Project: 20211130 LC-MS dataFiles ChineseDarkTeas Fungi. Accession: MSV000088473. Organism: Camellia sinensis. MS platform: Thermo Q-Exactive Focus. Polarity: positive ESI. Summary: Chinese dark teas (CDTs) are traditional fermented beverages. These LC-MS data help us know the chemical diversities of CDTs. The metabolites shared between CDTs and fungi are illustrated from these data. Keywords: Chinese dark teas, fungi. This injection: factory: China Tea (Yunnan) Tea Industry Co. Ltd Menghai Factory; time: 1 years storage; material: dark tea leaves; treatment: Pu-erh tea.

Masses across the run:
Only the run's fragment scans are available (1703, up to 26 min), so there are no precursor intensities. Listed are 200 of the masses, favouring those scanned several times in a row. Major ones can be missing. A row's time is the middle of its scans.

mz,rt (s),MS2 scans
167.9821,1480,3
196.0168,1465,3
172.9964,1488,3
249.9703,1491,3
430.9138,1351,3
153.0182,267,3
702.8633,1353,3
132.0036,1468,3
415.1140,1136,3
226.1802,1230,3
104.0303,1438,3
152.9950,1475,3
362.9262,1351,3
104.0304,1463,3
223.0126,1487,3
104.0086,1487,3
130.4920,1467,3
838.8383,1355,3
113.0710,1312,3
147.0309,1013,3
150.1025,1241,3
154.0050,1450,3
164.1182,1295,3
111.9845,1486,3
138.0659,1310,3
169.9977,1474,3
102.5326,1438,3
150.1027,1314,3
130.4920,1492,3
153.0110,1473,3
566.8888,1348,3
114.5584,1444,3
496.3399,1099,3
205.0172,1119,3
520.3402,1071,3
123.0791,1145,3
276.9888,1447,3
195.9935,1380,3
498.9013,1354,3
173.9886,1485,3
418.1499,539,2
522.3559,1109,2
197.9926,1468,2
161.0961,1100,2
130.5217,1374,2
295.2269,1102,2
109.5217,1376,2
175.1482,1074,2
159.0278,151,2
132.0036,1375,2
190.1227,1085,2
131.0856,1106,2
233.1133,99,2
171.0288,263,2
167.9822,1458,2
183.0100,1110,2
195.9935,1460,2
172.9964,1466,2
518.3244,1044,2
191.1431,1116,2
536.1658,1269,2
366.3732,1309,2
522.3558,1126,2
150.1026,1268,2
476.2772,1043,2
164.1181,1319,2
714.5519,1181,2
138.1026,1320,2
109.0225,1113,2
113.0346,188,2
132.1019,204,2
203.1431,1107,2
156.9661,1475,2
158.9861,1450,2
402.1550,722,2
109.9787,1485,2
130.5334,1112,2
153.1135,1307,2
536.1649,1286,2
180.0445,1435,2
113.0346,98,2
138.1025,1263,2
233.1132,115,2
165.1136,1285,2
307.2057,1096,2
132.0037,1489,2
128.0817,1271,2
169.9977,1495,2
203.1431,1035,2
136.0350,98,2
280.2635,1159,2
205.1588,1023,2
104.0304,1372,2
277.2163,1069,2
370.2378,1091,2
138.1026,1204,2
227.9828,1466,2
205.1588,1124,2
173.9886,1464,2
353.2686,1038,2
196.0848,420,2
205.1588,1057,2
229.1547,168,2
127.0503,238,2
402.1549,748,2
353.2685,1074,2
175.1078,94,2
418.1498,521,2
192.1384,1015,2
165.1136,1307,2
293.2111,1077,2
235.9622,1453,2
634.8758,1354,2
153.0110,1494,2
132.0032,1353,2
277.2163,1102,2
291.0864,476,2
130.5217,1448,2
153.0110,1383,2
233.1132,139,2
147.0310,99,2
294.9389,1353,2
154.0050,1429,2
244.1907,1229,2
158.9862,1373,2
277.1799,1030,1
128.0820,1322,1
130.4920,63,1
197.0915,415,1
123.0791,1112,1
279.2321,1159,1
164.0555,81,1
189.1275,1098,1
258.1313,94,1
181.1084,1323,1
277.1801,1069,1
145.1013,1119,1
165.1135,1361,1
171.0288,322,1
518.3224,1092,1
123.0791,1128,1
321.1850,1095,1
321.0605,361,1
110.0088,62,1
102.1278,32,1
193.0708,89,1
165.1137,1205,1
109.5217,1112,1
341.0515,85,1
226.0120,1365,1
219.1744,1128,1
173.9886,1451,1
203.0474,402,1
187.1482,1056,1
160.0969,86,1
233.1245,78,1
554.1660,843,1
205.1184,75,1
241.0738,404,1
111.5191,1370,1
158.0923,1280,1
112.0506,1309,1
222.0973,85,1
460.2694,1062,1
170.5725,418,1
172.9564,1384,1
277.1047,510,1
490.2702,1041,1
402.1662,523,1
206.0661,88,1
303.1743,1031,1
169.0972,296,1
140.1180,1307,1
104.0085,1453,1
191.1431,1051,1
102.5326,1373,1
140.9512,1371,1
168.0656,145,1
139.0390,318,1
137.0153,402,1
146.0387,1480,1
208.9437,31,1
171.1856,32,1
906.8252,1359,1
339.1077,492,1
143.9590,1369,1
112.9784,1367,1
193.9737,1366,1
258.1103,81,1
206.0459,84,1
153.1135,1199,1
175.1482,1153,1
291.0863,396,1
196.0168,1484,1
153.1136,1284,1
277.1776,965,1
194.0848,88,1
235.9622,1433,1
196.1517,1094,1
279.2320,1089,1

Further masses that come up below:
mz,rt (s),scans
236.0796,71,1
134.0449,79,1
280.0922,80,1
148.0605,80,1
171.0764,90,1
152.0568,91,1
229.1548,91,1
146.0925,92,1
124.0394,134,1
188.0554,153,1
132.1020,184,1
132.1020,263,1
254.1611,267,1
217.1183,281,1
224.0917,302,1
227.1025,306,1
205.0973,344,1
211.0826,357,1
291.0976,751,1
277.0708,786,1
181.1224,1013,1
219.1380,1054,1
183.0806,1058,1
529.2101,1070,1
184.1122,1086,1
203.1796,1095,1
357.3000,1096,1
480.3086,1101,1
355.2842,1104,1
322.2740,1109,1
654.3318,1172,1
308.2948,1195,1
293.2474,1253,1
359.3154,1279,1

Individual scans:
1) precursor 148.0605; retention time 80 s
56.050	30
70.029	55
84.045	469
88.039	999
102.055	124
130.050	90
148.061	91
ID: [M+H]+ of C5H9NO4; best candidate, uncertain: glutamic acid, NC(CCC(=O)O)C(=O)O.
Peak formulas, by exact mass: 148.061 precursor | 130.050 C5H8NO3+ | 102.055 C4H8NO2+ | 88.039 C3H6NO2+ | 84.045 C4H6NO+ | 70.029 C3H4NO+
Possible structures for C5H9NO4 [M+H]+ (probability): glutamic acid, NC(CCC(=O)O)C(=O)O 0.51 | CC(N)(CC(=O)O)C(=O)O 0.08 | 3-Aminopentanedioic acid, NC(CC(=O)O)CC(=O)O 0.07 | N-methyl-d-aspartic acid, CNC(CC(=O)O)C(=O)O 0.03 | not listed 0.31

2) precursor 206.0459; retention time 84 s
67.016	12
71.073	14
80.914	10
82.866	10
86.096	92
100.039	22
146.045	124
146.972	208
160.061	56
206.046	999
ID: [M+Na]+ of C5H13NO4S, probably choline sulfate, C[N+](C)(C)CCOS(=O)(=O)[O-].
Peak formulas, by exact mass: 206.046 precursor | 146.972 C2H4NaO4S+ | 100.039 C4H6NO2+ | 86.096 C5H12N+ | 67.016 C2H4NaO+
Possible structures for C5H13NO4S [M+Na]+ (probability): choline sulfate, C[N+](C)(C)CCOS(=O)(=O)[O-] 0.81 | not listed 0.19

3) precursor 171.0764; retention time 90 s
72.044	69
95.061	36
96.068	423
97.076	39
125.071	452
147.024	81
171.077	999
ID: [M+H]+ of C7H10N2O3; best candidate, uncertain: 1-methyl-5-imidazolelactic acid, Cn1cncc1CC(O)C(=O)O. Class: Azoles.
Peak formulas, by exact mass: 171.077 precursor | 125.071 C6H9N2O+ | 97.076 C5H9N2+ | 95.061 C5H7N2+ | 72.044 C3H6NO+
Possible structures for C7H10N2O3 [M+H]+ (probability): 1-methyl-5-imidazolelactic acid, Cn1cncc1CC(O)C(=O)O 0.56 | 2-hydroxy-3-(1-methylimidazol-4-yl)propanoic acid, Cn1cnc(CC(O)C(=O)O)c1 0.07 | not listed 0.37

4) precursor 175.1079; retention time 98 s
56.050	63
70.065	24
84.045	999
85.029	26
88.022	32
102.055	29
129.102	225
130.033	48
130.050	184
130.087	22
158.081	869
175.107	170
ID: [M+H]+ of C7H14N2O3, probably Theanine, CCNC(=O)CCC(N)C(=O)O.
Peak formulas, by exact mass: 175.107 precursor | 158.081 C7H12NO3+ | 130.050 C5H8NO3+ | 129.102 C6H13N2O+ | 84.045 C4H6NO+ | 56.050 C3H6N+
Possible structures for C7H14N2O3 [M+H]+ (probability): Theanine, CCNC(=O)CCC(N)C(=O)O 0.88 | not listed 0.12

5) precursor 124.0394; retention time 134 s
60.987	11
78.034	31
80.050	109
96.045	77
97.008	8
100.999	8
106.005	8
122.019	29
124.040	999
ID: [M+H]+ of C6H5NO2, probably nicotinic acid, O=C(O)c1cccnc1. Class: Pyridines and derivatives.
Peak formulas, by exact mass: 124.040 precursor | 96.045 C5H6NO+ | 80.050 C5H6N+ | 78.034 C5H4N+
Possible structures for C6H5NO2 [M+H]+ (probability): nicotinic acid, O=C(O)c1cccnc1 0.85 | not listed 0.15

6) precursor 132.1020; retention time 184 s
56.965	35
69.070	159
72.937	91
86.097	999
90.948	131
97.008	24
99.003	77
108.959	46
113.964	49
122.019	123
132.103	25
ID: [M+H]+ of C6H13NO2; a weak lead is Isoleucine, CCC(C)C(N)C(=O)O or something close to it. Class: Carboxylic acids and derivatives.
Peak formulas, by exact mass: 132.103 precursor | 86.097 C5H12N+ | 69.070 C5H9+

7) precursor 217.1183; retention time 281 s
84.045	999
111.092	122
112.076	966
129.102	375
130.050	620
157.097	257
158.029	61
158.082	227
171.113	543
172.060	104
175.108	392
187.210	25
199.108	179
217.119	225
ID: [M+H]+ of C9H16N2O4; best candidate, uncertain: N-acetyltheanine, CCNC(=O)CCC(NC(C)=O)C(=O)O.
Peak formulas, by exact mass: 217.119 precursor | 199.108 C9H15N2O3+ | 175.108 C7H15N2O3+ | 172.060 C7H10NO4+ | 171.113 C8H15N2O2+ | 158.082 C7H12NO3+ | 157.097 C7H13N2O2+ | 130.050 C5H8NO3+ | 129.102 C6H13N2O+ | 112.076 C6H10NO+ | 111.092 C6H11N2+ | 84.045 C4H6NO+
Possible structures for C9H16N2O4 [M+H]+ (probability): N-acetyltheanine, CCNC(=O)CCC(NC(C)=O)C(=O)O 0.54 | not listed 0.46

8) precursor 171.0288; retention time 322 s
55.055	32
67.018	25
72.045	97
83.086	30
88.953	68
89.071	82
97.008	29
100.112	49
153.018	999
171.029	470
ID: [M+H]+ of C7H6O5, probably Phloroglucinol carboxylic acid, O=C(O)c1c(O)cc(O)cc1O. Class: Benzene and substituted derivatives.
Peak formulas, by exact mass: 171.029 precursor | 153.018 C7H5O4+
Possible structures for C7H6O5 [M+H]+ (probability): Phloroglucinol carboxylic acid, O=C(O)c1c(O)cc(O)cc1O 0.73 | 4-hydroxy-2-methyl-6-oxopyran-3-carboxylic acid, Cc1oc(=O)cc(O)c1C(=O)O 0.05 | not listed 0.22

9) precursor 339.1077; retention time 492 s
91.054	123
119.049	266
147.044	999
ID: [M+H]+ of C16H18O8; a weak lead is 4-P-Coumaroylquinic acid, O=C(C=Cc1ccc(O)cc1)OC1C(O)CC(O)(C(=O)O)CC1O or something close to it.
Peak formulas, by exact mass: 147.044 C9H7O2+ | 119.049 C8H7O+ | 91.054 C7H7+

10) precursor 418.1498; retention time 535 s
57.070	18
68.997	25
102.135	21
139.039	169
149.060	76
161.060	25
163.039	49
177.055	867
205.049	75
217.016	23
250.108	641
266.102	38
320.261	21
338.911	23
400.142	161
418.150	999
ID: C21H23NO8, [M+H]+: N-ethyl-2-pyrrolidinone substituted flavan-3-ols (three hydroxy groups on B-ring) or an isomer (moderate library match). O=C1CCC(c2c(O)cc(O)c3c2OC(c2cc(O)c(O)c(O)c2)C(O)C3)N1CC.
Peak formulas, by exact mass: 418.150 precursor | 250.108 C13H16NO4+ | 205.049 C11H9O4+ | 177.055 C10H9O3+ | 163.039 C9H7O3+ | 161.060 C10H9O2+ | 139.039 C7H7O3+

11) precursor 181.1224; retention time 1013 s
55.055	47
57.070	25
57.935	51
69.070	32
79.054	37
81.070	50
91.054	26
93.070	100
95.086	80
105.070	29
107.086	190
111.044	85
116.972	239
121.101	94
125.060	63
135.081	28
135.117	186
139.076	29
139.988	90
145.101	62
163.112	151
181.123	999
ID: [M+H]+ of C11H16O2, probably Dihydroactinidiolide, CC1(C)CCCC2(C)OC(=O)C=C12.
Peak formulas, by exact mass: 181.123 precursor | 163.112 C11H15O+ | 145.101 C11H13+ | 139.076 C8H11O2+ | 135.117 C10H15+ | 135.081 C9H11O+ | 125.060 C7H9O2+ | 121.101 C9H13+ | 111.044 C6H7O2+ | 107.086 C8H11+ | 105.070 C8H9+ | 95.086 C7H11+ | 93.070 C7H9+ | 91.054 C7H7+ | 81.070 C6H9+ | 79.054 C6H7+ | 69.070 C5H9+ | 57.070 C4H9+ | 55.055 C4H7+
Possible structures for C11H16O2 [M+H]+ (probability): Dihydroactinidiolide, CC1(C)CCCC2(C)OC(=O)C=C12 0.87 | not listed 0.13

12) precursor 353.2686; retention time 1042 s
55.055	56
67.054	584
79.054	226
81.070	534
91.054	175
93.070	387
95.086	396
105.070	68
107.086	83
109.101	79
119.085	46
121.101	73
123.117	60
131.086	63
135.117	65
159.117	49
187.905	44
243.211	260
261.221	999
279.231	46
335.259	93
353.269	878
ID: Likely the lipid MG 18:3 (C21H36O4, [M+H]+).
Peak formulas, by exact mass: 353.269 precursor | 335.259 C21H35O3+ | 261.221 C18H29O+ | 243.211 C18H27+ | 159.117 C12H15+ | 135.117 C10H15+ | 131.086 C10H11+ | 123.117 C9H15+ | 121.101 C9H13+ | 119.085 C9H11+ | 109.101 C8H13+ | 107.086 C8H11+ | 105.070 C8H9+ | 95.086 C7H11+ | 93.070 C7H9+ | 91.054 C7H7+ | 81.070 C6H9+ | 79.054 C6H7+ | 67.054 C5H7+ | 55.055 C4H7+

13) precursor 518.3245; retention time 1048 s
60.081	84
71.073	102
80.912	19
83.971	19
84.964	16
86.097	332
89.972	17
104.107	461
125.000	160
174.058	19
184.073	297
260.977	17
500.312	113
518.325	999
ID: Level 3: LPC 18:3 | C26H48NO7P | [M+H]+.
Peak formulas, by exact mass: 518.325 precursor | 184.073 C5H15NO4P+ | 125.000 C2H6O4P+ | 104.107 C5H14NO+ | 86.097 C5H12N+ | 60.081 C3H10N+

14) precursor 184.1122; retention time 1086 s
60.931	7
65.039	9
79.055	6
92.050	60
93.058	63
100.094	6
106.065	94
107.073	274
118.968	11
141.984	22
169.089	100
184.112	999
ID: [M+H]+ of C13H13N; a weak lead is 4-methyl-N-phenylaniline, Cc1ccc(Nc2ccccc2)cc1 or something close to it. Class: Benzene and substituted derivatives.
Peak formulas, by exact mass: 184.112 precursor | 169.089 C12H11N+• | 107.073 C7H9N+• | 106.065 C7H8N+ | 93.058 C6H7N+• | 92.050 C6H6N+

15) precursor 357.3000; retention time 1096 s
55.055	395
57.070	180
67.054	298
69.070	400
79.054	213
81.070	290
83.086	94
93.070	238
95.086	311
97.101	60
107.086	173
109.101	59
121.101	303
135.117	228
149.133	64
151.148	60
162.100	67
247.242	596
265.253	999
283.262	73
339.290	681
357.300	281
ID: Lipid MG 18:1 (C21H40O4, [M+H]+); chains and positions are not fixed.
Peak formulas, by exact mass: 357.300 precursor | 339.290 C21H39O3+ | 265.253 C18H33O+ | 247.242 C18H31+ | 151.148 C11H19+ | 149.133 C11H17+ | 135.117 C10H15+ | 121.101 C9H13+ | 109.101 C8H13+ | 107.086 C8H11+ | 97.101 C7H13+ | 95.086 C7H11+ | 93.070 C7H9+ | 83.086 C6H11+ | 81.070 C6H9+ | 79.054 C6H7+ | 69.070 C5H9+ | 67.054 C5H7+ | 57.070 C4H9+ | 55.055 C4H7+

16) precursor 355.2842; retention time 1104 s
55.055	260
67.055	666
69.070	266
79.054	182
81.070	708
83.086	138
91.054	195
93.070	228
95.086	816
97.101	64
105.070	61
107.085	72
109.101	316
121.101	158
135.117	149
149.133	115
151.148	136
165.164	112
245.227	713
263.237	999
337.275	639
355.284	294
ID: [M+H]+ of C21H38O4. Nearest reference: MG 18:2; the fit is partial.
Peak formulas, by exact mass: 355.284 precursor | 337.275 C21H37O3+ | 263.237 C18H31O+ | 245.227 C18H29+ | 165.164 C12H21+ | 151.148 C11H19+ | 149.133 C11H17+ | 135.117 C10H15+ | 121.101 C9H13+ | 109.101 C8H13+ | 107.085 C8H11+ | 105.070 C8H9+ | 97.101 C7H13+ | 95.086 C7H11+ | 93.070 C7H9+ | 91.054 C7H7+ | 83.086 C6H11+ | 81.070 C6H9+ | 79.054 C6H7+

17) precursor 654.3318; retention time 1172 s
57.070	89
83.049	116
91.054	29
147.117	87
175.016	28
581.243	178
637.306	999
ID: [M+NH4]+ of C33H50O8P2; best candidate, uncertain: CC(C)(C)c1ccc(OP2(=O)OCC3(CO2)COP(=O)(Oc2ccc(C(C)(C)C)cc2C(C)(C)C)OC3)c(C(C)(C)C)c1. This scan alone may not settle the call.
Peak formulas, by exact mass: 637.306 C33H51O8P2+ | 581.243 C29H43O8P2+ | 147.117 C11H15+ | 83.049 C5H7O+ | 57.070 C4H9+
Possible structures for C33H50O8P2 [M+NH4]+ (probability): CC(C)(C)c1ccc(OP2(=O)OCC3(CO2)COP(=O)(Oc2ccc(C(C)(C)C)cc2C(C)(C)C)OC3)c(C(C)(C)C)c1 0.57 | not listed 0.43

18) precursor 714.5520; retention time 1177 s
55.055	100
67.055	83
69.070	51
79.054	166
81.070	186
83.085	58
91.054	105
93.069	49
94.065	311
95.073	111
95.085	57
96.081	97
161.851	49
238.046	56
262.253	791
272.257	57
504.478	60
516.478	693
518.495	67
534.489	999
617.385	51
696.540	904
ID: A weak lead: HexCer 34:2;O3, C40H75NO9, [M+H]+.
Peak formulas, by exact mass: 696.540 C40H74NO8+ | 534.489 C34H64NO3+ | 518.495 C34H64NO2+ | 516.478 C34H62NO2+ | 504.478 C33H62NO2+ | 262.253 C18H32N+ | 96.081 C6H10N+ | 95.085 C7H11+ | 94.065 C6H8N+ | 93.069 C7H9+ | 91.054 C7H7+ | 83.085 C6H11+ | 81.070 C6H9+ | 79.054 C6H7+ | 69.070 C5H9+ | 67.055 C5H7+ | 55.055 C4H7+

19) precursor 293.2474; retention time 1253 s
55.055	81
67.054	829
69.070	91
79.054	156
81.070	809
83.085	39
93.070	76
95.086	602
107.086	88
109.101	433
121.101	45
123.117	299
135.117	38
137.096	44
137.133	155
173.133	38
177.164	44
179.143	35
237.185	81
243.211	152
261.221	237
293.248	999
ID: Likely the lipid FA 18:3 methyl ester (C19H32O2, [M+H]+).
Peak formulas, by exact mass: 293.248 precursor | 261.221 C18H29O+ | 243.211 C18H27+ | 237.185 C15H25O2+ | 179.143 C12H19O+ | 177.164 C13H21+ | 137.133 C10H17+ | 137.096 C9H13O+ | 135.117 C10H15+ | 123.117 C9H15+ | 121.101 C9H13+ | 109.101 C8H13+ | 107.086 C8H11+ | 95.086 C7H11+ | 93.070 C7H9+ | 83.085 C6H11+ | 81.070 C6H9+ | 79.054 C6H7+ | 69.070 C5H9+ | 67.054 C5H7+ | 55.055 C4H7+

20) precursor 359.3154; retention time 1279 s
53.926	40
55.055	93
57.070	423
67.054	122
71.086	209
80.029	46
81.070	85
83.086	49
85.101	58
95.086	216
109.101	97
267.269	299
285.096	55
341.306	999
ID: C21H42O4, [M+H]+: MG 18:0 or an isomer (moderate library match).
Peak formulas, by exact mass: 341.306 C21H41O3+ | 267.269 C18H35O+ | 109.101 C8H13+ | 95.086 C7H11+ | 85.101 C6H13+ | 83.086 C6H11+ | 81.070 C6H9+ | 71.086 C5H11+ | 67.054 C5H7+ | 57.070 C4H9+ | 55.055 C4H7+

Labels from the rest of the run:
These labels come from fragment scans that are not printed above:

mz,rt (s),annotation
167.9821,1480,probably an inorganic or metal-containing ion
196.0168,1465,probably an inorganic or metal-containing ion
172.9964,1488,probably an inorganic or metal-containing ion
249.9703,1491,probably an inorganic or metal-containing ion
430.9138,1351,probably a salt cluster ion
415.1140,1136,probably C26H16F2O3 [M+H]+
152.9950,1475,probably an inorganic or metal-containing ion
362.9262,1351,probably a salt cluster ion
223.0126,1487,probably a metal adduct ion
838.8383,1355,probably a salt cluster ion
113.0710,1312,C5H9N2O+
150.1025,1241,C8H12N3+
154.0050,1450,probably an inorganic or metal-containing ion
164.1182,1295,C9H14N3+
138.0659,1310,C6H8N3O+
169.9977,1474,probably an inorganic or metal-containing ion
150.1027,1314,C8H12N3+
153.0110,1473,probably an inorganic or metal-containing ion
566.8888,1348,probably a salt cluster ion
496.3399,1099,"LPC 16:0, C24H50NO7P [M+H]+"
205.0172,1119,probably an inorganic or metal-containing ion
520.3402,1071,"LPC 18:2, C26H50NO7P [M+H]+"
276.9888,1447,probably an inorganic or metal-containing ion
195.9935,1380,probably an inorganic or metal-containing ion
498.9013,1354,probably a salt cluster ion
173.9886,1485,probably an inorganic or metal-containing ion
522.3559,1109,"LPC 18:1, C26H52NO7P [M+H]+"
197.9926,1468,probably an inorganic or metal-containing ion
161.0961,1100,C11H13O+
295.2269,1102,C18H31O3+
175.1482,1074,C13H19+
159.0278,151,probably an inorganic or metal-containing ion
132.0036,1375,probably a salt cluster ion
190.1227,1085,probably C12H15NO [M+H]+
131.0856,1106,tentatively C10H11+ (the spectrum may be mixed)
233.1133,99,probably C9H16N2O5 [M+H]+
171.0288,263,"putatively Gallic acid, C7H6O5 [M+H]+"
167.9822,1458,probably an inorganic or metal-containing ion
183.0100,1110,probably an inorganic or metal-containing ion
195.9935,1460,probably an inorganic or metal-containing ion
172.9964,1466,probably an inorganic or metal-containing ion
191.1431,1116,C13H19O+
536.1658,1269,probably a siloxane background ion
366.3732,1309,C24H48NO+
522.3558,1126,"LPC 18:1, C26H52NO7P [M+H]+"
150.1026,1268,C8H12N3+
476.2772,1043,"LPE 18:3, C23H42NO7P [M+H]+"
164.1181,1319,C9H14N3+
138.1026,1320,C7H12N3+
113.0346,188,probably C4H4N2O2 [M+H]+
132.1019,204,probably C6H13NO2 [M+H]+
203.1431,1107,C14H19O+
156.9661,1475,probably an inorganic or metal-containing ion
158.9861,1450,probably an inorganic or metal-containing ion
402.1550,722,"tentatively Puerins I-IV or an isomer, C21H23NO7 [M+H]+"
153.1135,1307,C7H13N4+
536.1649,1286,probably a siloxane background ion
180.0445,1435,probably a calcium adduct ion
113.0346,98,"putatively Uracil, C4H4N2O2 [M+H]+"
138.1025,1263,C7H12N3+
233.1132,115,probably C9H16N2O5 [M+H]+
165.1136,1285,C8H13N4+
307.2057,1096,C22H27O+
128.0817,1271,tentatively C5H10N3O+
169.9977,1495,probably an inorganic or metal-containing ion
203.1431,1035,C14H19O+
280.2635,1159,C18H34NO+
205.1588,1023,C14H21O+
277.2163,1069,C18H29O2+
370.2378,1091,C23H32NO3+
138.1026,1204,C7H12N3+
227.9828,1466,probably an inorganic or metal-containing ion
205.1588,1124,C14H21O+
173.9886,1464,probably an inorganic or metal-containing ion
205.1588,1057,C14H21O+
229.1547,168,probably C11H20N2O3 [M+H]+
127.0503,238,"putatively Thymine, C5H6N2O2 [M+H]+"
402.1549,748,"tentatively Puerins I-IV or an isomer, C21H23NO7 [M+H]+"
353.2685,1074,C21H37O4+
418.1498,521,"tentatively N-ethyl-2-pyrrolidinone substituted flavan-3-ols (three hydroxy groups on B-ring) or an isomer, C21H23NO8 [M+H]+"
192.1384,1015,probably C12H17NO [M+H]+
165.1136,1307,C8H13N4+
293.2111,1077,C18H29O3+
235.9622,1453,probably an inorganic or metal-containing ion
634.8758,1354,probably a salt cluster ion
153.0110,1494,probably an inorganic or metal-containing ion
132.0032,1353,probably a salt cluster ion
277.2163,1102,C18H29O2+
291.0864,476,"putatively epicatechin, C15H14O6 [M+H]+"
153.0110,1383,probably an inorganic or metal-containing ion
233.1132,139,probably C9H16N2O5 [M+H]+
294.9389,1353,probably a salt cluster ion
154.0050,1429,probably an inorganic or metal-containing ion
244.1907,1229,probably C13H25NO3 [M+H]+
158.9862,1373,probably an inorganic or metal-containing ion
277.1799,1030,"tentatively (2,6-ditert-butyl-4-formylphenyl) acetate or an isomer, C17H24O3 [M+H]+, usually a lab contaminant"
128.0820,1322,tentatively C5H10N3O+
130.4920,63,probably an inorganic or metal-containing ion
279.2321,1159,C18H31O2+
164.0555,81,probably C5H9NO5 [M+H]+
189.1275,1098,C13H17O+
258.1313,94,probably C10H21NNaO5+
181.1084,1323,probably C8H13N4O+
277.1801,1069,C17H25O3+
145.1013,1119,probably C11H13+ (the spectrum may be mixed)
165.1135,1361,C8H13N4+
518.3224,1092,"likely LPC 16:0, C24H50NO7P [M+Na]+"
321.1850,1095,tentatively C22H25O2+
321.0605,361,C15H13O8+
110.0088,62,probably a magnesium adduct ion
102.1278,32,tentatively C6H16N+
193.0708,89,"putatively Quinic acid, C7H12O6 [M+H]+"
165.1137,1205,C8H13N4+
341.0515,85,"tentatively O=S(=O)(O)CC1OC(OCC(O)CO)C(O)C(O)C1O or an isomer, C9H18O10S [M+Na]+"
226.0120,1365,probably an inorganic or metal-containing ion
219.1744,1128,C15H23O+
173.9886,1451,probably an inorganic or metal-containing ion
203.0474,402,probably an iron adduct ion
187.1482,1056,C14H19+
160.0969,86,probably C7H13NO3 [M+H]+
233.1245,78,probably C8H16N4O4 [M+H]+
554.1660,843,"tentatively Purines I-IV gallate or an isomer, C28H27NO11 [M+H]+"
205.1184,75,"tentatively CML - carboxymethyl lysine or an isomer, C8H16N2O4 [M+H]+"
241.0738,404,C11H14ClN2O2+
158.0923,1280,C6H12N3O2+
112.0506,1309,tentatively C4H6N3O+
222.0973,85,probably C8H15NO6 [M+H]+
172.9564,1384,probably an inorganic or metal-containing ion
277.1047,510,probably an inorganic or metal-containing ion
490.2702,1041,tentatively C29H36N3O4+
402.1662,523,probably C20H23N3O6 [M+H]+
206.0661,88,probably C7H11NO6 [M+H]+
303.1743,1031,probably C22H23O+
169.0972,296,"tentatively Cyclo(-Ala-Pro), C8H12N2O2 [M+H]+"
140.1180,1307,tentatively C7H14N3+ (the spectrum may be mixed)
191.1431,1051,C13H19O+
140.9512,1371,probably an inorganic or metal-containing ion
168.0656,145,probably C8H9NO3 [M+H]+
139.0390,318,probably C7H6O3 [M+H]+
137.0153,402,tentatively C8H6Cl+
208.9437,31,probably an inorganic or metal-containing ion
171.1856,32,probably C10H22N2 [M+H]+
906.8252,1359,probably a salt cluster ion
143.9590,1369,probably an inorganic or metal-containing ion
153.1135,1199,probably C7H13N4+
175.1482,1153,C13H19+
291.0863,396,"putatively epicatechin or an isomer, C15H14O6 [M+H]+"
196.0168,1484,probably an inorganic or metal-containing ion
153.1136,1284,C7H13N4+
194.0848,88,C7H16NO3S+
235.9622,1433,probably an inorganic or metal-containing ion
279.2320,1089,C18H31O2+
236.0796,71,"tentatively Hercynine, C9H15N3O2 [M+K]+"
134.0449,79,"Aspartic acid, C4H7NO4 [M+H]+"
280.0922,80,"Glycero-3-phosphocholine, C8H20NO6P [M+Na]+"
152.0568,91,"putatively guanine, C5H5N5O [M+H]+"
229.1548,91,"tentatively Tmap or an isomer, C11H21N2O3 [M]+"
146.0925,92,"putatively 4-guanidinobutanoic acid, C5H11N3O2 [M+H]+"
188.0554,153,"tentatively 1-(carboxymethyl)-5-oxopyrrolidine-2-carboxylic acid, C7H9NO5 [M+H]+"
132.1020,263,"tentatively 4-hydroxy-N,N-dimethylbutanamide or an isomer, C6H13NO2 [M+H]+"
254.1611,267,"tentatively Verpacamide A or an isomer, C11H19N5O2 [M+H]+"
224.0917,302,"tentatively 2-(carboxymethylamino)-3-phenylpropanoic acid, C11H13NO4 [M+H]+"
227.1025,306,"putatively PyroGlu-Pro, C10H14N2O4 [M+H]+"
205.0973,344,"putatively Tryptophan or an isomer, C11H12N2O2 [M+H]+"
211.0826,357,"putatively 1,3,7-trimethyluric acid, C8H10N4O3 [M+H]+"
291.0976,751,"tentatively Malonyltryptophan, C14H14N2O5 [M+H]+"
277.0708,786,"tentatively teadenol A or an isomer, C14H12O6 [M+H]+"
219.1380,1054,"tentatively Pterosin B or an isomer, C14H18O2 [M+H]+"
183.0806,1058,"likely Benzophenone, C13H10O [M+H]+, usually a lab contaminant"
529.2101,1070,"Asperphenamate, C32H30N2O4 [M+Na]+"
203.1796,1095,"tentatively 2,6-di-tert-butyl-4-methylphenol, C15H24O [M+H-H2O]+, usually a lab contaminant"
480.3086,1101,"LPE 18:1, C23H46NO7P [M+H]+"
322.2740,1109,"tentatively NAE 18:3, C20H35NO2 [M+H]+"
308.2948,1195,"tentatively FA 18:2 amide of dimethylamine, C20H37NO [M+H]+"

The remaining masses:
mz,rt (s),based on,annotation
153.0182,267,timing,probably [M+H-H2O]+ of the molecule that gives 171.0288 (putatively Gallic acid)
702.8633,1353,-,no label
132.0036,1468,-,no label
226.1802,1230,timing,probably [M+H-H2O]+ of the molecule that gives 244.1907 (C13H25NO3)
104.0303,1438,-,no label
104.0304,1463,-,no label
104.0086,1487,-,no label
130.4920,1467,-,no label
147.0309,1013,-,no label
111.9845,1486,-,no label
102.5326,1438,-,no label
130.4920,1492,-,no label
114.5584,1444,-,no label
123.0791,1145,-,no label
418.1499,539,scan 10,"tentatively N-ethyl-2-pyrrolidinone substituted flavan-3-ols (three hydroxy groups on B-ring) or an isomer, C21H23NO8 [M+H]+"
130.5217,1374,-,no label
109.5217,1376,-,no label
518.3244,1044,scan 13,"LPC 18:3, C26H48NO7P [M+H]+"
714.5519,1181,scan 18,"tentatively HexCer 34:2;O3, C40H75NO9 [M+H]+"
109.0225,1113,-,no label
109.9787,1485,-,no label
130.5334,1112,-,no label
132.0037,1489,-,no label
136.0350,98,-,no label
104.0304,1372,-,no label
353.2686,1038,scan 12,"likely MG 18:3, C21H36O4 [M+H]+"
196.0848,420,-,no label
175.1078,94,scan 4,"likely Theanine, C7H14N2O3 [M+H]+"
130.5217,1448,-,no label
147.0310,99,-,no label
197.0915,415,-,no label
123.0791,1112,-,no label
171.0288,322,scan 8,"likely Phloroglucinol carboxylic acid, C7H6O5 [M+H]+"
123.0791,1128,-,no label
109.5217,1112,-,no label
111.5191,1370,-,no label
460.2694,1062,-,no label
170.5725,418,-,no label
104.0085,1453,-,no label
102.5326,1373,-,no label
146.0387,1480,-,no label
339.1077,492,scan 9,"tentatively 4-P-Coumaroylquinic acid or an isomer, C16H18O8 [M+H]+"
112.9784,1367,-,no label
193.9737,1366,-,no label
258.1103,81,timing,probably [M+H]+ of the molecule that gives 280.0922 (Glycero-3-phosphocholine)
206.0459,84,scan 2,"likely choline sulfate, C5H13NO4S [M+Na]+"
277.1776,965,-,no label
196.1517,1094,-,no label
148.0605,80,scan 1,"tentatively glutamic acid, C5H9NO4 [M+H]+"
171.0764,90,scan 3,"tentatively 1-methyl-5-imidazolelactic acid, C7H10N2O3 [M+H]+"
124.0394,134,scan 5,"likely nicotinic acid, C6H5NO2 [M+H]+"
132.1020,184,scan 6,"tentatively Isoleucine or an isomer, C6H13NO2 [M+H]+"
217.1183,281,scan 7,"tentatively N-acetyltheanine, C9H16N2O4 [M+H]+"
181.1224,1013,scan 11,"likely Dihydroactinidiolide, C11H16O2 [M+H]+"
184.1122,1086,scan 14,"tentatively 4-methyl-N-phenylaniline or an isomer, C13H13N [M+H]+, usually a lab contaminant"
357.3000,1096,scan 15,"MG 18:1, C21H40O4 [M+H]+"
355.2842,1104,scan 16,"tentatively MG 18:2 or an isomer, C21H38O4 [M+H]+"
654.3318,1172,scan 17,"tentatively CC(C)(C)c1ccc(OP2(=O)OCC3(CO2)COP(=O)(Oc2ccc(C(C)(C)C)cc2C(C)(C)C)OC3)c(C(C)(C)C)c1, C33H50O8P2 [M+NH4]+, usually a lab contaminant"
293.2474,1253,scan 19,"likely FA 18:3 methyl ester, C19H32O2 [M+H]+"
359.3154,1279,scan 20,"tentatively MG 18:0 or an isomer, C21H42O4 [M+H]+"

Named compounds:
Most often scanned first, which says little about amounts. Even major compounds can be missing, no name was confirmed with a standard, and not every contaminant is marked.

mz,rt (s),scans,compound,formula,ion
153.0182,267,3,putatively Gallic acid,C7H6O5,probably [M+H-H2O]+
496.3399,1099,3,LPC 16:0,C24H50NO7P,[M+H]+
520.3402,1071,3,LPC 18:2,C26H50NO7P,[M+H]+
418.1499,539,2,tentatively N-ethyl-2-pyrrolidinone substituted flavan-3-ols (three hydroxy groups on B-ring) or an isomer,C21H23NO8,[M+H]+
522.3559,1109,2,LPC 18:1,C26H52NO7P,[M+H]+
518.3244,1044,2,LPC 18:3,C26H48NO7P,[M+H]+
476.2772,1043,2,LPE 18:3,C23H42NO7P,[M+H]+
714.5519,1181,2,tentatively HexCer 34:2;O3,C40H75NO9,[M+H]+
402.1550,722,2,tentatively Puerins I-IV or an isomer,C21H23NO7,[M+H]+
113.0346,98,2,putatively Uracil,C4H4N2O2,[M+H]+
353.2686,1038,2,likely MG 18:3,C21H36O4,[M+H]+
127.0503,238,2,putatively Thymine,C5H6N2O2,[M+H]+
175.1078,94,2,likely Theanine,C7H14N2O3,[M+H]+
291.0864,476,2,putatively epicatechin,C15H14O6,[M+H]+
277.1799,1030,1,"tentatively (2,6-ditert-butyl-4-formylphenyl) acetate or an isomer, usually a lab contaminant",C17H24O3,[M+H]+
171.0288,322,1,likely Phloroglucinol carboxylic acid,C7H6O5,[M+H]+
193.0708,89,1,putatively Quinic acid,C7H12O6,[M+H]+
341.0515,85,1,tentatively O=S(=O)(O)CC1OC(OCC(O)CO)C(O)C(O)C1O or an isomer,C9H18O10S,[M+Na]+
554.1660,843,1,tentatively Purines I-IV gallate or an isomer,C28H27NO11,[M+H]+
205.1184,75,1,tentatively CML - carboxymethyl lysine or an isomer,C8H16N2O4,[M+H]+
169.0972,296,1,tentatively Cyclo(-Ala-Pro),C8H12N2O2,[M+H]+
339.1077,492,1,tentatively 4-P-Coumaroylquinic acid or an isomer,C16H18O8,[M+H]+
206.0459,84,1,likely choline sulfate,C5H13NO4S,[M+Na]+
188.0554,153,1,tentatively 1-(carboxymethyl)-5-oxopyrrolidine-2-carboxylic acid,C7H9NO5,[M+H]+
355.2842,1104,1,tentatively MG 18:2 or an isomer,C21H38O4,[M+H]+
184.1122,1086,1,"tentatively 4-methyl-N-phenylaniline or an isomer, usually a lab contaminant",C13H13N,[M+H]+
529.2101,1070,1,Asperphenamate,C32H30N2O4,[M+Na]+
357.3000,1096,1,MG 18:1,C21H40O4,[M+H]+
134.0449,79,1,Aspartic acid,C4H7NO4,[M+H]+
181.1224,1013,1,likely Dihydroactinidiolide,C11H16O2,[M+H]+
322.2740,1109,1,tentatively NAE 18:3,C20H35NO2,[M+H]+
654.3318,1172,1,"tentatively CC(C)(C)c1ccc(OP2(=O)OCC3(CO2)COP(=O)(Oc2ccc(C(C)(C)C)cc2C(C)(C)C)OC3)c(C(C)(C)C)c1, usually a lab contaminant",C33H50O8P2,[M+NH4]+
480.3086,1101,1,LPE 18:1,C23H46NO7P,[M+H]+
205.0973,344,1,putatively Tryptophan or an isomer,C11H12N2O2,[M+H]+
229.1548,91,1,tentatively Tmap or an isomer,C11H21N2O3,[M]+
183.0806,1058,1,"likely Benzophenone, usually a lab contaminant",C13H10O,[M+H]+
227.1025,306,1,putatively PyroGlu-Pro,C10H14N2O4,[M+H]+
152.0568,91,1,putatively guanine,C5H5N5O,[M+H]+
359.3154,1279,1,tentatively MG 18:0 or an isomer,C21H42O4,[M+H]+
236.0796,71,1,tentatively Hercynine,C9H15N3O2,[M+K]+
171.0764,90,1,tentatively 1-methyl-5-imidazolelactic acid,C7H10N2O3,[M+H]+
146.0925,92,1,putatively 4-guanidinobutanoic acid,C5H11N3O2,[M+H]+
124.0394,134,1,likely nicotinic acid,C6H5NO2,[M+H]+
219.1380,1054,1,tentatively Pterosin B or an isomer,C14H18O2,[M+H]+
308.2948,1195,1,tentatively FA 18:2 amide of dimethylamine,C20H37NO,[M+H]+
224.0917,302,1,tentatively 2-(carboxymethylamino)-3-phenylpropanoic acid,C11H13NO4,[M+H]+
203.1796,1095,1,"tentatively 2,6-di-tert-butyl-4-methylphenol, usually a lab contaminant",C15H24O,[M+H-H2O]+
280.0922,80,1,Glycero-3-phosphocholine,C8H20NO6P,[M+Na]+
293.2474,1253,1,likely FA 18:3 methyl ester,C19H32O2,[M+H]+
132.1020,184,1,tentatively Isoleucine or an isomer,C6H13NO2,[M+H]+
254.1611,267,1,tentatively Verpacamide A or an isomer,C11H19N5O2,[M+H]+
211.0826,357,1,"putatively 1,3,7-trimethyluric acid",C8H10N4O3,[M+H]+
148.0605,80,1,tentatively glutamic acid,C5H9NO4,[M+H]+
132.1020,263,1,"tentatively 4-hydroxy-N,N-dimethylbutanamide or an isomer",C6H13NO2,[M+H]+
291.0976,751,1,tentatively Malonyltryptophan,C14H14N2O5,[M+H]+
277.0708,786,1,tentatively teadenol A or an isomer,C14H12O6,[M+H]+
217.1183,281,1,tentatively N-acetyltheanine,C9H16N2O4,[M+H]+